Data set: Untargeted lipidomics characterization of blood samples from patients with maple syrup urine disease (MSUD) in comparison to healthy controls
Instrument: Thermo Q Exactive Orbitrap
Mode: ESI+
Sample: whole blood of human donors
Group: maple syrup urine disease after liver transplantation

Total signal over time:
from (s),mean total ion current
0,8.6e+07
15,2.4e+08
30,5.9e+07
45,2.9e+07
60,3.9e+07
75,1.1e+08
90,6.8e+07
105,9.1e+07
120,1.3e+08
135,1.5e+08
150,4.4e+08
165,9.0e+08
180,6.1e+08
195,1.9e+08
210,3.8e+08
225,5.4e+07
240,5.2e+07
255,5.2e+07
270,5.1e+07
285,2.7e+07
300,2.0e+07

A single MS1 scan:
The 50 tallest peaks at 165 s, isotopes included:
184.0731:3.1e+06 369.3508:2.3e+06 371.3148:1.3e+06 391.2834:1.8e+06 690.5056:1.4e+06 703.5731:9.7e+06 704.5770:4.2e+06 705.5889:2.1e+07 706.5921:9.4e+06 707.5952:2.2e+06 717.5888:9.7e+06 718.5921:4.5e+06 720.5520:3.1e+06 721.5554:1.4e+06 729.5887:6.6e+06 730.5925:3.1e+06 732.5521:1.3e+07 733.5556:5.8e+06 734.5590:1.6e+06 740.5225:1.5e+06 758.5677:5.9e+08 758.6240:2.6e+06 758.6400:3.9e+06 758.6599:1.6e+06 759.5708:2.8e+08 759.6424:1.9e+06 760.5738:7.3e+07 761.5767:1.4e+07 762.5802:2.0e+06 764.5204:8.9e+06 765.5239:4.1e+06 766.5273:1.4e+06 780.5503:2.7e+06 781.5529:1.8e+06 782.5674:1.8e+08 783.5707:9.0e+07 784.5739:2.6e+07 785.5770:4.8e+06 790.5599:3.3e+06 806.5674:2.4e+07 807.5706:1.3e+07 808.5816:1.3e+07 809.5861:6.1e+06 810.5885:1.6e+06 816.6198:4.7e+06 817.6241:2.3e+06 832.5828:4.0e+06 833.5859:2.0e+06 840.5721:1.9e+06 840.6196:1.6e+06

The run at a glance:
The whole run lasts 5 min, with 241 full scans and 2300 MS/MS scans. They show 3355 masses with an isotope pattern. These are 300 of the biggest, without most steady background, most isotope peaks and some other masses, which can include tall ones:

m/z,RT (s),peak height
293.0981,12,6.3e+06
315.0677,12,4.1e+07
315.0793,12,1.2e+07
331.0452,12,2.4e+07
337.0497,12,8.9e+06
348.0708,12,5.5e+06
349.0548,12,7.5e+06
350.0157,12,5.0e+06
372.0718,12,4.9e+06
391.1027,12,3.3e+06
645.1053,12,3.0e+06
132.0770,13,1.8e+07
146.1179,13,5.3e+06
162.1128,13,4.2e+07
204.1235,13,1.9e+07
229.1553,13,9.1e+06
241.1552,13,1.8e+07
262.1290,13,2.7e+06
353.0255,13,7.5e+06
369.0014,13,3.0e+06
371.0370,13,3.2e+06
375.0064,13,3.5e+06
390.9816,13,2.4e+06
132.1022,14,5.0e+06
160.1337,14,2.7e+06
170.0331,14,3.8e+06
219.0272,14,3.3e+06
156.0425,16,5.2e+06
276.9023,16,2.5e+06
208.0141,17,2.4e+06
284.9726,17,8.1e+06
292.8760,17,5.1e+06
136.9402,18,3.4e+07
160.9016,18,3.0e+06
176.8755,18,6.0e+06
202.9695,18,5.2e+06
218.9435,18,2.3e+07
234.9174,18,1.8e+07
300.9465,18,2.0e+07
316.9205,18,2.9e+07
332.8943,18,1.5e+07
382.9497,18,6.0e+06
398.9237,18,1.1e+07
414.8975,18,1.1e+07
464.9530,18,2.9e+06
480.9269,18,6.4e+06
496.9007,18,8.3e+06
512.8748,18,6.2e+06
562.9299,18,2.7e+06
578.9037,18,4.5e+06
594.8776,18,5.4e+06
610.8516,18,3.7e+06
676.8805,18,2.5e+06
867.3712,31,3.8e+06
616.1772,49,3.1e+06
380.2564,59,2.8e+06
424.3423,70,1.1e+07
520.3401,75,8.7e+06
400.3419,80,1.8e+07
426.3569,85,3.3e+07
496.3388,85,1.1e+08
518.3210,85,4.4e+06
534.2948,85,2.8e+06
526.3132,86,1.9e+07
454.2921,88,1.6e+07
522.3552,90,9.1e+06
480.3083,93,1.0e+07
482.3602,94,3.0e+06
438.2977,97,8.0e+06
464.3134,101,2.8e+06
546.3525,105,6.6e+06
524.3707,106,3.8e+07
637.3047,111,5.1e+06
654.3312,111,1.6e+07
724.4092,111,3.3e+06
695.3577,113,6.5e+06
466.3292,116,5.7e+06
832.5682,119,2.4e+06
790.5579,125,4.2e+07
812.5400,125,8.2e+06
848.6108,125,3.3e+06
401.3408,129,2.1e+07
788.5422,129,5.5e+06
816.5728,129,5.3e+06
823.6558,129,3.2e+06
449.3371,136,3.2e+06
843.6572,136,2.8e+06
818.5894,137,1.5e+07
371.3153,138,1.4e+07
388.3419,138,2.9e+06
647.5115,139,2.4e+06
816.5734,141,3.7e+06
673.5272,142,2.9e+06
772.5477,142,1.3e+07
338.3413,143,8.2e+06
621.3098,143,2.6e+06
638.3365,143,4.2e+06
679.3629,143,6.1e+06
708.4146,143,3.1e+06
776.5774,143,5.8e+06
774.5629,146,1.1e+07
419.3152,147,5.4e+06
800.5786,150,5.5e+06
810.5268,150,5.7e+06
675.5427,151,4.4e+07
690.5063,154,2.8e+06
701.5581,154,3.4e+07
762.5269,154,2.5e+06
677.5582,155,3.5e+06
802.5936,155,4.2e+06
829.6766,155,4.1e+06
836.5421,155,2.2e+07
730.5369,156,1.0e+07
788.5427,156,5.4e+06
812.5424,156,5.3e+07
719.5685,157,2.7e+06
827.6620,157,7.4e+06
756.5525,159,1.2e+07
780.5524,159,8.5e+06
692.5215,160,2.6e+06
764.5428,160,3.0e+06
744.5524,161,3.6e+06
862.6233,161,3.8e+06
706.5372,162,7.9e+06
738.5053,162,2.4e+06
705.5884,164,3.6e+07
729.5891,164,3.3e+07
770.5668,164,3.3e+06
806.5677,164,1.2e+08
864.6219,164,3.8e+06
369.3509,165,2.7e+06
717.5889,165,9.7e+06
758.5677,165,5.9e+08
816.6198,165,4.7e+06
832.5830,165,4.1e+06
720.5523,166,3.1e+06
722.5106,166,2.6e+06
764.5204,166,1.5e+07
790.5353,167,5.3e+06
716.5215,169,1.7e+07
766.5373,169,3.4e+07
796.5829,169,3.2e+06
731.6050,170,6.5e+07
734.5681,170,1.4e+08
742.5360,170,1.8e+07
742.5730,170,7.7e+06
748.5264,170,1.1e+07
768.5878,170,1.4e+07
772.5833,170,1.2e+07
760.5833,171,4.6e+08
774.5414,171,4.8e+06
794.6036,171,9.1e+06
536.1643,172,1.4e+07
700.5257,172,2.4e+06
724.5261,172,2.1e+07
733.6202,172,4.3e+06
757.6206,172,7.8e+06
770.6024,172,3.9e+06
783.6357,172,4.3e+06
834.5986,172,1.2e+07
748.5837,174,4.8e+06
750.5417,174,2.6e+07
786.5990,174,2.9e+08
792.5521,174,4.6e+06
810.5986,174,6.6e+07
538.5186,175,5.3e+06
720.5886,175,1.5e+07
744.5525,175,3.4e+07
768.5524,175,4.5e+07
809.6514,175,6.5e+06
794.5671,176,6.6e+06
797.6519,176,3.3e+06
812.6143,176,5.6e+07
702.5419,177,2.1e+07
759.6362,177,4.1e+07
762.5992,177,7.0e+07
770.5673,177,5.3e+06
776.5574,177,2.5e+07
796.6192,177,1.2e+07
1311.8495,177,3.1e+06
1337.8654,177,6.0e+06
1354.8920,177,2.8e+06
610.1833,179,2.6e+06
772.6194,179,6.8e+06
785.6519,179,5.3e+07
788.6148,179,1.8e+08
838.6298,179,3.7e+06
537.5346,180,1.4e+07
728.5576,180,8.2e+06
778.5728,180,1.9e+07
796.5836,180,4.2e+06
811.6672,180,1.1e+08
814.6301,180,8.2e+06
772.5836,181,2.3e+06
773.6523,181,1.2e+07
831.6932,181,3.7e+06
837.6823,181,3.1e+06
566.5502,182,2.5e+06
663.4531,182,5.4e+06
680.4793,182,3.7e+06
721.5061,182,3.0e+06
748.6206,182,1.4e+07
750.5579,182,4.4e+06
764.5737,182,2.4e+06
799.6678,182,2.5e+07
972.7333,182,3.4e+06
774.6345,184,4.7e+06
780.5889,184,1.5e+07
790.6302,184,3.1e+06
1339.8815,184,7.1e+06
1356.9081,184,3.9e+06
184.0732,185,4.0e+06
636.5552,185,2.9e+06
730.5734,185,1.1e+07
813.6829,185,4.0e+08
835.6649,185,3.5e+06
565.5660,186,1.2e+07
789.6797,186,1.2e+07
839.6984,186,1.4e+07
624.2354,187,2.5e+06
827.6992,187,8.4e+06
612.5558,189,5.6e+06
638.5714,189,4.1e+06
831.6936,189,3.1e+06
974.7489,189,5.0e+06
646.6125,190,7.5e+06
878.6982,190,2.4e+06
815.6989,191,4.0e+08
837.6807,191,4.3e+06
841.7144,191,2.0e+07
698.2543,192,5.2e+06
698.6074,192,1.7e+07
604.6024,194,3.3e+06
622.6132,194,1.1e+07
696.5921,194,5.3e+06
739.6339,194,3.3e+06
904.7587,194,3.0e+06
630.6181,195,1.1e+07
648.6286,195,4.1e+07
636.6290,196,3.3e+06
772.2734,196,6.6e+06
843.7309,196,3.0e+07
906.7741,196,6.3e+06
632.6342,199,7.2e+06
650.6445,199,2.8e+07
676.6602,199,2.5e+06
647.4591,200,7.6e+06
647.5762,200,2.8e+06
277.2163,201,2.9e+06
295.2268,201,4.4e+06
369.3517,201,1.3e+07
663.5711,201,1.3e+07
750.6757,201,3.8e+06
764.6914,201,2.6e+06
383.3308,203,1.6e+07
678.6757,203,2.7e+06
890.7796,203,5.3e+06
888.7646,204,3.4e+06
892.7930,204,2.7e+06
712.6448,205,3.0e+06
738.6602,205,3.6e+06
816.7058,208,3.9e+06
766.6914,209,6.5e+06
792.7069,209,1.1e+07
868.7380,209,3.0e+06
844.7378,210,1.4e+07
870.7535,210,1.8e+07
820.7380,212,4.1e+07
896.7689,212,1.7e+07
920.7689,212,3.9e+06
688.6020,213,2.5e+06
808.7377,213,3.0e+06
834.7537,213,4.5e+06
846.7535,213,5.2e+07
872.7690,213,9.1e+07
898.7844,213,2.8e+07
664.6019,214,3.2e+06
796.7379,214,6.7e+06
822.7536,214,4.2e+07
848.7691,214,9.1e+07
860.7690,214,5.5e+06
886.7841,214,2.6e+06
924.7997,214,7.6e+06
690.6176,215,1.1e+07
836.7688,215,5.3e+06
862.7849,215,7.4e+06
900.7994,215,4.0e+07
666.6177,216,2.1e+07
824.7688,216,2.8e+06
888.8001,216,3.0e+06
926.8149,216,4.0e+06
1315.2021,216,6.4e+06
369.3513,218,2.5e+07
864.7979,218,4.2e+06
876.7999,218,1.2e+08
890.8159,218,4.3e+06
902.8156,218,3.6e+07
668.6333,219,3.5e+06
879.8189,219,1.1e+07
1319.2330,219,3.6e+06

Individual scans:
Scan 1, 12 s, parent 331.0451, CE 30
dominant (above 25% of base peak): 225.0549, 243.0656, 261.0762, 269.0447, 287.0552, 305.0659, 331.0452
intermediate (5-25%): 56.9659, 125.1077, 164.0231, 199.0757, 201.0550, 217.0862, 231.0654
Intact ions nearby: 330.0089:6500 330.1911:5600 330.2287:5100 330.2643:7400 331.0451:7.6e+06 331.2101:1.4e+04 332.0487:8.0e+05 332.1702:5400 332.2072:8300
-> [M+H-H2O]+ of C10H13N4O8P; best candidate, uncertain: Inosine-5'-monophosphate, O=c1nc[nH]c2c1ncn2C1OC(COP(=O)(O)O)C(O)C1O. Another ion of the same compound would help confirm this. Confidence 0.51.

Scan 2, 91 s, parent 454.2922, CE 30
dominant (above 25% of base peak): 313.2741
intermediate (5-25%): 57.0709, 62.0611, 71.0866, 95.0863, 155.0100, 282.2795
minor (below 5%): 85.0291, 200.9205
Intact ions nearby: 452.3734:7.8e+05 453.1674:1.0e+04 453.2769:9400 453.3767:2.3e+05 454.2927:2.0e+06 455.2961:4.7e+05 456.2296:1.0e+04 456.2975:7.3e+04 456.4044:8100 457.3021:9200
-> Fragments are those of a lysophosphatidylethanolamine. Mass fits LPE 16:0, C21H44NO7P, as [M+H]+. The spectrum gives chain length, not branching or attachment site.

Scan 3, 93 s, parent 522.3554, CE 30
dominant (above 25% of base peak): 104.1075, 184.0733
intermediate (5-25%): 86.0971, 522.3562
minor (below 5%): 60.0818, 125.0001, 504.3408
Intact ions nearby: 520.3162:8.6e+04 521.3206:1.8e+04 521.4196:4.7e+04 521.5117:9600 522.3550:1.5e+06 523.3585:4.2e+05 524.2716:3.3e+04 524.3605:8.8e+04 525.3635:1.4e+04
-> Lipid: LPC 18:1 (C26H52NO7P, [M+H]+).

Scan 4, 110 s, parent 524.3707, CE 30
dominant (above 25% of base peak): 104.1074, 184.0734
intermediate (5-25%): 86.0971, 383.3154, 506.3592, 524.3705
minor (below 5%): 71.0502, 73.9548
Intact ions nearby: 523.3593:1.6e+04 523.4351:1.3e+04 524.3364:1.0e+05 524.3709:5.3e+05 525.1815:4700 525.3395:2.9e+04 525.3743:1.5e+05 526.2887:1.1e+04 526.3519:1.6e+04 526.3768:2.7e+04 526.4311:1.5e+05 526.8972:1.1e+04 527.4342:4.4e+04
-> LPC 18:0, C26H54NO7P, [M+H]+; lysophosphatidylcholine by its class-specific fragments.

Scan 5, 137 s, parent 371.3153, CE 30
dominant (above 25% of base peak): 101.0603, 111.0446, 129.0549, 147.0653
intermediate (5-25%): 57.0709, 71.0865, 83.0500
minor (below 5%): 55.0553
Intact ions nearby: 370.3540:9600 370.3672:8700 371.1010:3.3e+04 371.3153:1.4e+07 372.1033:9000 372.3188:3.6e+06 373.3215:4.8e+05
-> Putatively Di(2-ethylhexyl) adipate (C22H42O4, [M+H]+): CCCCC(CC)COC(=O)CCCCC(=O)OCC(CC)CCCC

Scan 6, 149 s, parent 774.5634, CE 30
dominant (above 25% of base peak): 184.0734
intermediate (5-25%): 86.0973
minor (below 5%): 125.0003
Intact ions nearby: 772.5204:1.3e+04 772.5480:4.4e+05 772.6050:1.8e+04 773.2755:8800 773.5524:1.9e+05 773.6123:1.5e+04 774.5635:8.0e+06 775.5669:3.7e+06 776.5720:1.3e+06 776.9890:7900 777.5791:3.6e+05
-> Likely the lipid PC 34:2;O (C42H80NO9P, [M+H]+). Confidence 0.86.

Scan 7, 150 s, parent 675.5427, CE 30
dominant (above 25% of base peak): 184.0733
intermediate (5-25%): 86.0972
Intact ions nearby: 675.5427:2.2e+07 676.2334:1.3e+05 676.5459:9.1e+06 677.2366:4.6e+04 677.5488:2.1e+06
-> Lipid: SM 32:1;O2 (C37H75N2O6P, [M+H]+).

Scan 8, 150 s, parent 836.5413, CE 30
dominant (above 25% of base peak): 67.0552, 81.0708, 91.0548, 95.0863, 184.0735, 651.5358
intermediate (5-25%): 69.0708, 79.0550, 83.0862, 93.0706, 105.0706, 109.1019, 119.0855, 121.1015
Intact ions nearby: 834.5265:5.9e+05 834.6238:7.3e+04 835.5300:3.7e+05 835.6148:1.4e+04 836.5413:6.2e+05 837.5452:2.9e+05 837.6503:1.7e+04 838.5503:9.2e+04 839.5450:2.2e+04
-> Fragments are those of a phosphatidylserine. Mass fits PS 40:6, C46H78NO10P, as [M+H]+.

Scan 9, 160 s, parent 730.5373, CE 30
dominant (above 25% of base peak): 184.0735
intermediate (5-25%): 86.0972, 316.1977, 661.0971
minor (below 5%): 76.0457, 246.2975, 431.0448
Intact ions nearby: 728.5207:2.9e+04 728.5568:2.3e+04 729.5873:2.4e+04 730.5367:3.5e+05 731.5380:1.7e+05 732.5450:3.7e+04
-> Level 3: PC 32:2 | C40H76NO8P | [M+H]+.

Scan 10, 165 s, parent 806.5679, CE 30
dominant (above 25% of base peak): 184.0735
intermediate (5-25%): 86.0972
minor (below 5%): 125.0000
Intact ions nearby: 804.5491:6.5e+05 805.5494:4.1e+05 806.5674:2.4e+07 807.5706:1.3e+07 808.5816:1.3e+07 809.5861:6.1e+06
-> Level 3: PC 38:6 | C46H80NO8P | [M+H]+.

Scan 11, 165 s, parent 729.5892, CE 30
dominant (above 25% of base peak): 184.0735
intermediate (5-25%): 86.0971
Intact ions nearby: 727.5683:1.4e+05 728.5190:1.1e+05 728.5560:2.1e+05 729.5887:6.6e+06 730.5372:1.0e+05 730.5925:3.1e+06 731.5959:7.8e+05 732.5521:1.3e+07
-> Fragments are those of a sphingomyelin. Mass fits SM 36:2;O2, C41H81N2O6P, as [M+H]+.

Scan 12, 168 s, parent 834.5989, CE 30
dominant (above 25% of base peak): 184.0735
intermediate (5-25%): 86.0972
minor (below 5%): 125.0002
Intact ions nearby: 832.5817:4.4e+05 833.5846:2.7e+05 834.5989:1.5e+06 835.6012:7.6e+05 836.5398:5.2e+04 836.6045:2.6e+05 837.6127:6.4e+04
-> [M+H]+ of PC 40:6, C48H84NO8P. Confidence 0.98.

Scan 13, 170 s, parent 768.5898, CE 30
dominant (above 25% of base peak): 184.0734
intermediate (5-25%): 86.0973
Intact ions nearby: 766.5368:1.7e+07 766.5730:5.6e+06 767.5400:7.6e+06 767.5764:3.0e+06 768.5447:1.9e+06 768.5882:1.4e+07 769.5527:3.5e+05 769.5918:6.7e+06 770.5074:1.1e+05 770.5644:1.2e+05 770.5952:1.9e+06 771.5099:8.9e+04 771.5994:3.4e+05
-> [M+H]+ of PC O-36:4, C44H82NO7P (rule-based lipid annotation).

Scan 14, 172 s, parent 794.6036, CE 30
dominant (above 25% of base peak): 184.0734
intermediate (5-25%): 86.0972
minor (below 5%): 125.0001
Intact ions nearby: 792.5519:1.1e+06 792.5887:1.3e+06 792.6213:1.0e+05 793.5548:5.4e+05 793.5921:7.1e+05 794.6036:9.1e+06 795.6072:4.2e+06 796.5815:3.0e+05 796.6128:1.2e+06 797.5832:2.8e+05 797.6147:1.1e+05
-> [M+H]+ of PC O-38:5, C46H84NO7P (rule-based lipid annotation).

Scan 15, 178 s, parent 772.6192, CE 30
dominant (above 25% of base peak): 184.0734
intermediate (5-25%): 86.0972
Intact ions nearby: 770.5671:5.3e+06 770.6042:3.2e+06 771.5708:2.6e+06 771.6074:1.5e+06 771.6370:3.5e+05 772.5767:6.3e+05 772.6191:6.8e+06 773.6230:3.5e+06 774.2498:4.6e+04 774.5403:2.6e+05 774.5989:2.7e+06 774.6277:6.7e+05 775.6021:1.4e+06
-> [M+H]+ of PC O-36:2, C44H86NO7P (rule-based lipid annotation).

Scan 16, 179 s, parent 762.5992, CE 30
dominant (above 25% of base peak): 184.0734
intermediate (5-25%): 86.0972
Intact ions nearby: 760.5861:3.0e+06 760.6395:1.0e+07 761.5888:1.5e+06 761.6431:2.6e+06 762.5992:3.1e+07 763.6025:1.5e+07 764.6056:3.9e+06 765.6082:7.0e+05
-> [M+H]+ of PC 34:0, C42H84NO8P (rule-based lipid annotation).

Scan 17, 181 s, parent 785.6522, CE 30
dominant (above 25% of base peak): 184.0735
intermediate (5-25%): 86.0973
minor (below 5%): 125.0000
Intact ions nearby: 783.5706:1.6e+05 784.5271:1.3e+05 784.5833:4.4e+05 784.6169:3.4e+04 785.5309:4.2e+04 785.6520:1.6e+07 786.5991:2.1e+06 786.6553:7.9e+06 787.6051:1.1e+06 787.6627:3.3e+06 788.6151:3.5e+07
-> Level 3: SM 40:2;O2 | C45H89N2O6P | [M+H]+.

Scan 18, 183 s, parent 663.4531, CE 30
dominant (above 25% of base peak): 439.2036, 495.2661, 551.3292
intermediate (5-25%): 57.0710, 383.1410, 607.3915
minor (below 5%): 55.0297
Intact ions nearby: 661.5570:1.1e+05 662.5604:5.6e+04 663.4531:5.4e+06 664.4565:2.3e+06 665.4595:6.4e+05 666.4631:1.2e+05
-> Neutral formula C42H63O4P ([M+H]+); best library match Tris(2,4-di-tert-butylphenyl)phosphate, SMILES CC(C)(C)c1ccc(OP(=O)(Oc2ccc(C(C)(C)C)cc2C(C)(C)C)Oc2ccc(C(C)(C)C)cc2C(C)(C)C)c(C(C)(C)C)c1.

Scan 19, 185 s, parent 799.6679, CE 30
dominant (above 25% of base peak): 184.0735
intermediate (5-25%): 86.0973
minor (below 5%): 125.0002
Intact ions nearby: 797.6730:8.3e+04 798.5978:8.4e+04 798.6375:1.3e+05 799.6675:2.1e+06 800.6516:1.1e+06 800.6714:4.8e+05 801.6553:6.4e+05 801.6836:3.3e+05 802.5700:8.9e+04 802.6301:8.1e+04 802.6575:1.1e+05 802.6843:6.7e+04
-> [M+H]+ of SM 41:2;O2, C46H91N2O6P. Confidence 0.97.

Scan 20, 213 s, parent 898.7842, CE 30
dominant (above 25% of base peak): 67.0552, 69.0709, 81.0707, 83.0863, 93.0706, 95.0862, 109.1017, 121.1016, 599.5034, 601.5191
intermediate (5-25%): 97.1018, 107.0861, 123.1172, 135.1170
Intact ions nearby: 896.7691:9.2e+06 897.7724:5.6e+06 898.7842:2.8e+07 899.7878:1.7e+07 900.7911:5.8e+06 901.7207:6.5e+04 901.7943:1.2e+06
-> triacylglycerol; TG 54:5; C57H100O6; [M+NH4]+.

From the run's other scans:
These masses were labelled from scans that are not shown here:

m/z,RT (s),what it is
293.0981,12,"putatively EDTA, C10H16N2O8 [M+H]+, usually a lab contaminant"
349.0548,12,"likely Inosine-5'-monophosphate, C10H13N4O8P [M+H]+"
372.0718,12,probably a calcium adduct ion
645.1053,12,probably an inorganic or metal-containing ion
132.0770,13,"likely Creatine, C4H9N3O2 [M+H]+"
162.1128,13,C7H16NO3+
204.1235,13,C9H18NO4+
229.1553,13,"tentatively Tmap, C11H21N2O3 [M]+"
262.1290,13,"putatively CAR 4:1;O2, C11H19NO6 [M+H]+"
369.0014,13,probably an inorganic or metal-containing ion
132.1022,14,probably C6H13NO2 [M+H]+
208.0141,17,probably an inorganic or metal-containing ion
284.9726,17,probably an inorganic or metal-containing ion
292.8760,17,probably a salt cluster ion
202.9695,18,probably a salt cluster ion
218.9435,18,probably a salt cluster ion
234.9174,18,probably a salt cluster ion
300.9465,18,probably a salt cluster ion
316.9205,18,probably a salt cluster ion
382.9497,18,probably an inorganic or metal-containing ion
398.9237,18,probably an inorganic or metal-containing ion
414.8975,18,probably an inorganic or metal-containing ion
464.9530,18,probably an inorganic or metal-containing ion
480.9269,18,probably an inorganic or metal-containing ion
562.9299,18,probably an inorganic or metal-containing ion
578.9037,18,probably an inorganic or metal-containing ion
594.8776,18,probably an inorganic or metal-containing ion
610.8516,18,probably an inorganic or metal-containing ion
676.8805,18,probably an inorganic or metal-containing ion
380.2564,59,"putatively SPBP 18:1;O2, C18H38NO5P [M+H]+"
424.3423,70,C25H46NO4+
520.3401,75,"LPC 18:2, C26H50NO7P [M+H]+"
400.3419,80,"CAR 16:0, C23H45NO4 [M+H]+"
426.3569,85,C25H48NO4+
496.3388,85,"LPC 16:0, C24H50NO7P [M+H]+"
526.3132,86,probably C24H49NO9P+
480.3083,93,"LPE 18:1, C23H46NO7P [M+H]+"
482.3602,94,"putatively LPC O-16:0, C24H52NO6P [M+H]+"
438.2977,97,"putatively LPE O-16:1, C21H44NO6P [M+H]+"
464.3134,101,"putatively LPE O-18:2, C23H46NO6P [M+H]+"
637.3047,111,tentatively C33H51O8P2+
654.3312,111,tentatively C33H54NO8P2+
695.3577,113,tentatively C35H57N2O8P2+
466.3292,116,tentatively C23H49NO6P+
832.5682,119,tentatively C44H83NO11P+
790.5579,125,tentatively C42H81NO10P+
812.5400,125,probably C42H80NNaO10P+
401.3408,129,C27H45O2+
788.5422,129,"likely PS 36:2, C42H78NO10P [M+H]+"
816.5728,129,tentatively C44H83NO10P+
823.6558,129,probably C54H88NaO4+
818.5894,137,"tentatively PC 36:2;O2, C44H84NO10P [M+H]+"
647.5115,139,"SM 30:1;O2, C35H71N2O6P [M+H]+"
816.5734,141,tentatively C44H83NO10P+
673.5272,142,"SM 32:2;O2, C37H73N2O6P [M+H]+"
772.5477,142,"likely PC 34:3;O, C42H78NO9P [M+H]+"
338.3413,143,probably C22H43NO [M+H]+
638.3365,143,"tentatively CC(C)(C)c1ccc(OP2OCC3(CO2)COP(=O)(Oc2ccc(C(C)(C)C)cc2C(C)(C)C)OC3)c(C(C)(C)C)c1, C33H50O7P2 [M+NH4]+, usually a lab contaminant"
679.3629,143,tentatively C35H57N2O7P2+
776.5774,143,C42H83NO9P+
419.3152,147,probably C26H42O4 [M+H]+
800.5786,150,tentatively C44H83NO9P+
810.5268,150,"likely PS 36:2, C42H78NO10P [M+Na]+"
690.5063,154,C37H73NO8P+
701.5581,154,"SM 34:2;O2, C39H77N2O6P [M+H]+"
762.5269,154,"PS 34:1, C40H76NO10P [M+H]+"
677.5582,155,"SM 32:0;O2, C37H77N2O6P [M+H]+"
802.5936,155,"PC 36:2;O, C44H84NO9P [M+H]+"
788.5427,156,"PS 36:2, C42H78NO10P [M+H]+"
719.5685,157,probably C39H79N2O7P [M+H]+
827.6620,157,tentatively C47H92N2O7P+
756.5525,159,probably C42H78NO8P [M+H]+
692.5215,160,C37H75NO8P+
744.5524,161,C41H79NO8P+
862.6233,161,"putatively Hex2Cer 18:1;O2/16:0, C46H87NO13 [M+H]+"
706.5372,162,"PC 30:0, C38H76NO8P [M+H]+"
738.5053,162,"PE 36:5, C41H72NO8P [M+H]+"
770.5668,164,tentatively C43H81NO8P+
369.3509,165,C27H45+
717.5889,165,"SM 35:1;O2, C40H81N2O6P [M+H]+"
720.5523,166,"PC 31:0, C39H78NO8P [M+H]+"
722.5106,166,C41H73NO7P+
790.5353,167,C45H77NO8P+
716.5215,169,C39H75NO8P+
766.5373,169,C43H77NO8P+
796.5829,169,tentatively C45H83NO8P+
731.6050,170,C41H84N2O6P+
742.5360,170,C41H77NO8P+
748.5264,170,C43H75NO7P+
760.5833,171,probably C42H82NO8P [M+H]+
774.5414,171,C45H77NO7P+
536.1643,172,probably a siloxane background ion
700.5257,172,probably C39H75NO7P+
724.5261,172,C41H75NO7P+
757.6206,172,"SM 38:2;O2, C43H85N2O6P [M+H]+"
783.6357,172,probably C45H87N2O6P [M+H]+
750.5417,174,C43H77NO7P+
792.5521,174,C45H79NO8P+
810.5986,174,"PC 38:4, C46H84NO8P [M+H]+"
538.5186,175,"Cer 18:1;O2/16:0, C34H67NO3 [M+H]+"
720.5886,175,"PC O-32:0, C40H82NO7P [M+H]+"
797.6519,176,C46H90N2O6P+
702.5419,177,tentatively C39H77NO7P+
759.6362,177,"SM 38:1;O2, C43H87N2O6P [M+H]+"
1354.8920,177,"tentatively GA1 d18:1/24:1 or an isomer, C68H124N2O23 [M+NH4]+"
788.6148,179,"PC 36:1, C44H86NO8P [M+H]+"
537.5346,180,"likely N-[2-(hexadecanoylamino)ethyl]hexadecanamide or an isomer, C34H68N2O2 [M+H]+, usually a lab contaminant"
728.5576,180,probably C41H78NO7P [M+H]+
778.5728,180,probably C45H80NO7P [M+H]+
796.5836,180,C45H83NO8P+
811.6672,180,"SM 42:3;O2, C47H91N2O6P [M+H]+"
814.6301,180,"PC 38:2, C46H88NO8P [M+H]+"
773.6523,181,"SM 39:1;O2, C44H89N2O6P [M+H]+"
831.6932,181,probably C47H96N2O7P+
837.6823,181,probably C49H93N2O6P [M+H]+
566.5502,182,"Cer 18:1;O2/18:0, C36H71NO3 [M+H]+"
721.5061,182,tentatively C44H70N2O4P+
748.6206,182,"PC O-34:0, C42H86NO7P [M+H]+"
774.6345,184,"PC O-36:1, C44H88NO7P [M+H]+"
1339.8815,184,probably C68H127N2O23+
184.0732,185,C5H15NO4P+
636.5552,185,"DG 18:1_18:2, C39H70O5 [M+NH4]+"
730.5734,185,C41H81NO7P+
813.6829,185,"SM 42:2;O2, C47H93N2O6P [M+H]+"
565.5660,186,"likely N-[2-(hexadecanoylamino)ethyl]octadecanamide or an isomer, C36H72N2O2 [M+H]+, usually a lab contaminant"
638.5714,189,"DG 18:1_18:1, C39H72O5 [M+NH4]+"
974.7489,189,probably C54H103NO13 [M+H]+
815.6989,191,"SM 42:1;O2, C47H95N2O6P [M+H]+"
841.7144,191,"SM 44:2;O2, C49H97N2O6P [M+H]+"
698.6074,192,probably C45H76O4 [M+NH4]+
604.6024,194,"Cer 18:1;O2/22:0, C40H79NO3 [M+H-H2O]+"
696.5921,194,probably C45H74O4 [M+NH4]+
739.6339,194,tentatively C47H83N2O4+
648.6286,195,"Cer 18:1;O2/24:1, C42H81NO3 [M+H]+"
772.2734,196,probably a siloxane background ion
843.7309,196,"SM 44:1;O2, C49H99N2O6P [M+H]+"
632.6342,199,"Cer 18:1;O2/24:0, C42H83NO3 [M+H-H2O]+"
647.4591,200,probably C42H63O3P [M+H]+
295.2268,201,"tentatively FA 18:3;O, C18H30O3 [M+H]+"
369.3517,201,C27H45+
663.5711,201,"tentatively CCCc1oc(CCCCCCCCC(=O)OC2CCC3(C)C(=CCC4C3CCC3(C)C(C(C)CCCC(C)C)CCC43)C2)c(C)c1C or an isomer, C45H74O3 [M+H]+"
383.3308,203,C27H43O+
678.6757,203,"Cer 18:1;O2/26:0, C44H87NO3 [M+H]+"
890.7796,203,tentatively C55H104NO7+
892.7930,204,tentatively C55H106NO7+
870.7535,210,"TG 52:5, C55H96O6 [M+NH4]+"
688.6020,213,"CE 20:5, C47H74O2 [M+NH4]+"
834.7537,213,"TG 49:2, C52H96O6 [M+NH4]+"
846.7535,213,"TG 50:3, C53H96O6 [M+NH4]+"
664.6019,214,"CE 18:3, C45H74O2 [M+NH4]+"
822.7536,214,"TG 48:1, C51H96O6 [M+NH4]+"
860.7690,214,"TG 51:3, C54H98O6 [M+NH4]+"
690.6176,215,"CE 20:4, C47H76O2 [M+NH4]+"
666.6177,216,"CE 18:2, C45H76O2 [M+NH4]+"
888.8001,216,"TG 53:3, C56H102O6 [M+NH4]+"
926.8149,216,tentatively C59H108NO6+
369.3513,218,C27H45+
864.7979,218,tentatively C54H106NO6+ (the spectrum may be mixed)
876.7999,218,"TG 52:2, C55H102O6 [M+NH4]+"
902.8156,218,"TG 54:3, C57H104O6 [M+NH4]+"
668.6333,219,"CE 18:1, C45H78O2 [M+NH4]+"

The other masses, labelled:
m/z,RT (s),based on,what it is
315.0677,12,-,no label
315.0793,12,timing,"probably [M+Na]+ of the molecule that gives 293.0981 (putatively EDTA), usually a lab contaminant"
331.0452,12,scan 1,"tentatively Inosine-5'-monophosphate, C10H13N4O8P [M+H-H2O]+"
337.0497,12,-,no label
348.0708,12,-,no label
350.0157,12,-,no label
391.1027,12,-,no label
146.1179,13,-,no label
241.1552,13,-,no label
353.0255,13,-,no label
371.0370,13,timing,probably [M+Na]+ of the molecule that gives 349.0548 (likely Inosine-5'-monophosphate)
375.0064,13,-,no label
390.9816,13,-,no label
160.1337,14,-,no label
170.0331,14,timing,probably [M+K]+ of the molecule that gives 132.0770 (likely Creatine)
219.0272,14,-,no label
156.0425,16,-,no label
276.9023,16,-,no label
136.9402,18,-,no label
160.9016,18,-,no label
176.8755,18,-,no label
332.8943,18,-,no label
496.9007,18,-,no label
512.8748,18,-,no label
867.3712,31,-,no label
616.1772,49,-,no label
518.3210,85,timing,probably [M+Na]+ of the molecule that gives 496.3388 (LPC 16:0)
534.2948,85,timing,probably [M+K]+ of the molecule that gives 496.3388 (LPC 16:0)
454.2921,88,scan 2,"LPE 16:0, C21H44NO7P [M+H]+"
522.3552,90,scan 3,"LPC 18:1, C26H52NO7P [M+H]+"
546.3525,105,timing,probably [M+Na]+ of the molecule that gives 524.3707 (LPC 18:0)
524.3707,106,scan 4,"LPC 18:0, C26H54NO7P [M+H]+"
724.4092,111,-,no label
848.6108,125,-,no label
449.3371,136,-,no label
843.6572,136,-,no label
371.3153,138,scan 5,"putatively Di(2-ethylhexyl) adipate, C22H42O4 [M+H]+, usually a lab contaminant"
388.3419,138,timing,"probably [M+NH4]+ of the molecule that gives 371.3153 (putatively Di(2-ethylhexyl) adipate), usually a lab contaminant"
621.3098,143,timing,"probably [M+H]+ of the molecule that gives 638.3365 (C33H50O7P2), usually a lab contaminant"
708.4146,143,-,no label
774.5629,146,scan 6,"likely PC 34:2;O, C42H80NO9P [M+H]+"
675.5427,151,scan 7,"SM 32:1;O2, C37H75N2O6P [M+H]+"
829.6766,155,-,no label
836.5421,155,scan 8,"PS 40:6, C46H78NO10P [M+H]+"
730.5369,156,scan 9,"PC 32:2, C40H76NO8P [M+H]+"
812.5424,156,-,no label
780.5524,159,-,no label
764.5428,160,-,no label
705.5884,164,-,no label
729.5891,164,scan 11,"SM 36:2;O2, C41H81N2O6P [M+H]+"
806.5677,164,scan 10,"PC 38:6, C46H80NO8P [M+H]+"
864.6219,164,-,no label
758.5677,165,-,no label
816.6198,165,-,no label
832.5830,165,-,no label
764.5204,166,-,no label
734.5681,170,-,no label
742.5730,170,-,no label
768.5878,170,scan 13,"PC O-36:4, C44H82NO7P [M+H]+"
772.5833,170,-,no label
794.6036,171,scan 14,"PC O-38:5, C46H84NO7P [M+H]+"
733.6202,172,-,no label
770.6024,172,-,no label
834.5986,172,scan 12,"PC 40:6, C48H84NO8P [M+H]+"
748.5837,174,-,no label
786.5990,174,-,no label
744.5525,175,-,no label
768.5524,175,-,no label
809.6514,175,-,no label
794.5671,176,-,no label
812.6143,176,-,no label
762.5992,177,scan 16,"PC 34:0, C42H84NO8P [M+H]+"
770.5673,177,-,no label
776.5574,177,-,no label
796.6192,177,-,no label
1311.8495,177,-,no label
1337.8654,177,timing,probably [M+H]+ of the molecule that gives 1354.8920 (tentatively GA1 d18:1/24:1 or an isomer)
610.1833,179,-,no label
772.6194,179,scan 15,"PC O-36:2, C44H86NO7P [M+H]+"
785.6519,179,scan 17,"SM 40:2;O2, C45H89N2O6P [M+H]+"
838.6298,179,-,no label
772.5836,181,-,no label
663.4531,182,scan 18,"putatively Tris(2,4-di-tert-butylphenyl)phosphate, C42H63O4P [M+H]+, usually a lab contaminant"
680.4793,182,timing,"probably [M+NH4]+ of the molecule that gives 663.4531 (putatively Tris(2,4-di-tert-butylphenyl)phosphate), usually a lab contaminant"
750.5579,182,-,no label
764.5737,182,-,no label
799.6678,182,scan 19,"SM 41:2;O2, C46H91N2O6P [M+H]+"
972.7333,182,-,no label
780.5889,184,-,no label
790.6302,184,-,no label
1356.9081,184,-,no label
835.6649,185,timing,probably [M+Na]+ of the molecule that gives 813.6829 (SM 42:2;O2)
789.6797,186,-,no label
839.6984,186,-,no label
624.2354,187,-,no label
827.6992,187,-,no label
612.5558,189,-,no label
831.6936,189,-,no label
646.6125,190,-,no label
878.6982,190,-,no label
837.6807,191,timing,probably [M+Na]+ of the molecule that gives 815.6989 (SM 42:1;O2)
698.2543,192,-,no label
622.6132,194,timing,probably [M+H]+ of the molecule that gives 604.6024 (Cer 18:1;O2/22:0)
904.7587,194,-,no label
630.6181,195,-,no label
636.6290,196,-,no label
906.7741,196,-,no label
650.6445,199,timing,probably [M+H]+ of the molecule that gives 632.6342 (Cer 18:1;O2/24:0)
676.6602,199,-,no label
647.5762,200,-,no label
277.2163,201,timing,probably [M+H-H2O]+ of the molecule that gives 295.2268 (tentatively FA 18:3;O)
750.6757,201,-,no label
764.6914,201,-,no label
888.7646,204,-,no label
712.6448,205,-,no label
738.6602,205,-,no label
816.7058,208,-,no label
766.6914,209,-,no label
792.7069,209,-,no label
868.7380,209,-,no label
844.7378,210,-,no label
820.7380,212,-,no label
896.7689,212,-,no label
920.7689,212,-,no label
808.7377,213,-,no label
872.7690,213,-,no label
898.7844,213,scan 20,"TG 54:5, C57H100O6 [M+NH4]+"
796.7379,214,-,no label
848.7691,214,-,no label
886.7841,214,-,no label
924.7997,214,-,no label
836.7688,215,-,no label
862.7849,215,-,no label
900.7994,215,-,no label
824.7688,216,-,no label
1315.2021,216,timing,probably [2M+NH4]+ of the molecule that gives 666.6177 (CE 18:2)
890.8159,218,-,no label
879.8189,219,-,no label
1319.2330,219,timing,probably [2M+NH4]+ of the molecule that gives 668.6333 (CE 18:1)

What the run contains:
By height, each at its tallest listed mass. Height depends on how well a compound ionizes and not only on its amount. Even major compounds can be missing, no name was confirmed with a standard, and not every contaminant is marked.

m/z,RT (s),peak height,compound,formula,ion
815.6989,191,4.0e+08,SM 42:1;O2,C47H95N2O6P,[M+H]+
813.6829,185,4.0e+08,SM 42:2;O2,C47H93N2O6P,[M+H]+
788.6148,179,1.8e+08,PC 36:1,C44H86NO8P,[M+H]+
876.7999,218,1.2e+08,TG 52:2,C55H102O6,[M+NH4]+
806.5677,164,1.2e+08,PC 38:6,C46H80NO8P,[M+H]+
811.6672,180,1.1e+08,SM 42:3;O2,C47H91N2O6P,[M+H]+
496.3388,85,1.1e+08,LPC 16:0,C24H50NO7P,[M+H]+
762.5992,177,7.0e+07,PC 34:0,C42H84NO8P,[M+H]+
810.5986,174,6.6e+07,PC 38:4,C46H84NO8P,[M+H]+
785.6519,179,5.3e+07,SM 40:2;O2,C45H89N2O6P,[M+H]+
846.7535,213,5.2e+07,TG 50:3,C53H96O6,[M+NH4]+
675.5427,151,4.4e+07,SM 32:1;O2,C37H75N2O6P,[M+H]+
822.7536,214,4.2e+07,TG 48:1,C51H96O6,[M+NH4]+
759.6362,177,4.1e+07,SM 38:1;O2,C43H87N2O6P,[M+H]+
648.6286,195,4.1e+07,Cer 18:1;O2/24:1,C42H81NO3,[M+H]+
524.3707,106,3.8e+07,LPC 18:0,C26H54NO7P,[M+H]+
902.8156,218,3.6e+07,TG 54:3,C57H104O6,[M+NH4]+
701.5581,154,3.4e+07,SM 34:2;O2,C39H77N2O6P,[M+H]+
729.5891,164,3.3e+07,SM 36:2;O2,C41H81N2O6P,[M+H]+
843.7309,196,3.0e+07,SM 44:1;O2,C49H99N2O6P,[M+H]+
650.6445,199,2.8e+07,Cer 18:1;O2/24:0,C42H83NO3,probably [M+H]+
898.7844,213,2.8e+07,TG 54:5,C57H100O6,[M+NH4]+
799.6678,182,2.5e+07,SM 41:2;O2,C46H91N2O6P,[M+H]+
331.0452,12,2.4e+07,tentatively Inosine-5'-monophosphate,C10H13N4O8P,[M+H-H2O]+
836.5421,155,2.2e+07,PS 40:6,C46H78NO10P,[M+H]+
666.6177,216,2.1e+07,CE 18:2,C45H76O2,[M+NH4]+
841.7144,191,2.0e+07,SM 44:2;O2,C49H97N2O6P,[M+H]+
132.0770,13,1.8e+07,likely Creatine,C4H9N3O2,[M+H]+
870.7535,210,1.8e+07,TG 52:5,C55H96O6,[M+NH4]+
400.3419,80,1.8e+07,CAR 16:0,C23H45NO4,[M+H]+
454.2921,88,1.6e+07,LPE 16:0,C21H44NO7P,[M+H]+
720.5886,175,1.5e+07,PC O-32:0,C40H82NO7P,[M+H]+
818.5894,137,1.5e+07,tentatively PC 36:2;O2,C44H84NO10P,[M+H]+
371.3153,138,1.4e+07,"putatively Di(2-ethylhexyl) adipate, usually a lab contaminant",C22H42O4,[M+H]+
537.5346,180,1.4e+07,"likely N-[2-(hexadecanoylamino)ethyl]hexadecanamide or an isomer, usually a lab contaminant",C34H68N2O2,[M+H]+
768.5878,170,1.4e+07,PC O-36:4,C44H82NO7P,[M+H]+
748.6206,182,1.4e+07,PC O-34:0,C42H86NO7P,[M+H]+
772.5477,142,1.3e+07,likely PC 34:3;O,C42H78NO9P,[M+H]+
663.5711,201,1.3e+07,tentatively CCCc1oc(CCCCCCCCC(=O)OC2CCC3(C)C(=CCC4C3CCC3(C)C(C(C)CCCC(C)C)CCC43)C2)c(C)c1C or an isomer,C45H74O3,[M+H]+
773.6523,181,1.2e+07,SM 39:1;O2,C44H89N2O6P,[M+H]+
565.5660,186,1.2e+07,"likely N-[2-(hexadecanoylamino)ethyl]octadecanamide or an isomer, usually a lab contaminant",C36H72N2O2,[M+H]+
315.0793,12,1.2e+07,"putatively EDTA, usually a lab contaminant",C10H16N2O8,probably [M+Na]+
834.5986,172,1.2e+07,PC 40:6,C48H84NO8P,[M+H]+
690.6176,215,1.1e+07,CE 20:4,C47H76O2,[M+NH4]+
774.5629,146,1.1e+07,likely PC 34:2;O,C42H80NO9P,[M+H]+
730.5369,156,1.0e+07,PC 32:2,C40H76NO8P,[M+H]+
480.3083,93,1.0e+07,LPE 18:1,C23H46NO7P,[M+H]+
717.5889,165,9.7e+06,SM 35:1;O2,C40H81N2O6P,[M+H]+
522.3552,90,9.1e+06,LPC 18:1,C26H52NO7P,[M+H]+
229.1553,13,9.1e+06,tentatively Tmap,C11H21N2O3,[M]+
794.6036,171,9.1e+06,PC O-38:5,C46H84NO7P,[M+H]+
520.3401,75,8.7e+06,LPC 18:2,C26H50NO7P,[M+H]+
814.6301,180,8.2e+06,PC 38:2,C46H88NO8P,[M+H]+
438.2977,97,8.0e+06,putatively LPE O-16:1,C21H44NO6P,[M+H]+
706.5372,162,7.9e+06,PC 30:0,C38H76NO8P,[M+H]+
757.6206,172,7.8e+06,SM 38:2;O2,C43H85N2O6P,[M+H]+
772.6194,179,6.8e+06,PC O-36:2,C44H86NO7P,[M+H]+
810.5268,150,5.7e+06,likely PS 36:2,C42H78NO10P,[M+Na]+
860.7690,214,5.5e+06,TG 51:3,C54H98O6,[M+NH4]+
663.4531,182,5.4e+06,"putatively Tris(2,4-di-tert-butylphenyl)phosphate, usually a lab contaminant",C42H63O4P,[M+H]+
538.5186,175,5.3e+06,Cer 18:1;O2/16:0,C34H67NO3,[M+H]+
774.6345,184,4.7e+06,PC O-36:1,C44H88NO7P,[M+H]+
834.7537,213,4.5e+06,TG 49:2,C52H96O6,[M+NH4]+
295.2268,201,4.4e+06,tentatively FA 18:3;O,C18H30O3,[M+H]+
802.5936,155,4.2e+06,PC 36:2;O,C44H84NO9P,[M+H]+
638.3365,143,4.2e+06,"tentatively CC(C)(C)c1ccc(OP2OCC3(CO2)COP(=O)(Oc2ccc(C(C)(C)C)cc2C(C)(C)C)OC3)c(C(C)(C)C)c1, usually a lab contaminant",C33H50O7P2,[M+NH4]+
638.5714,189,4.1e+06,DG 18:1_18:1,C39H72O5,[M+NH4]+
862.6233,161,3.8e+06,putatively Hex2Cer 18:1;O2/16:0,C46H87NO13,[M+H]+
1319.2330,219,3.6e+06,CE 18:1,C45H78O2,probably [2M+NH4]+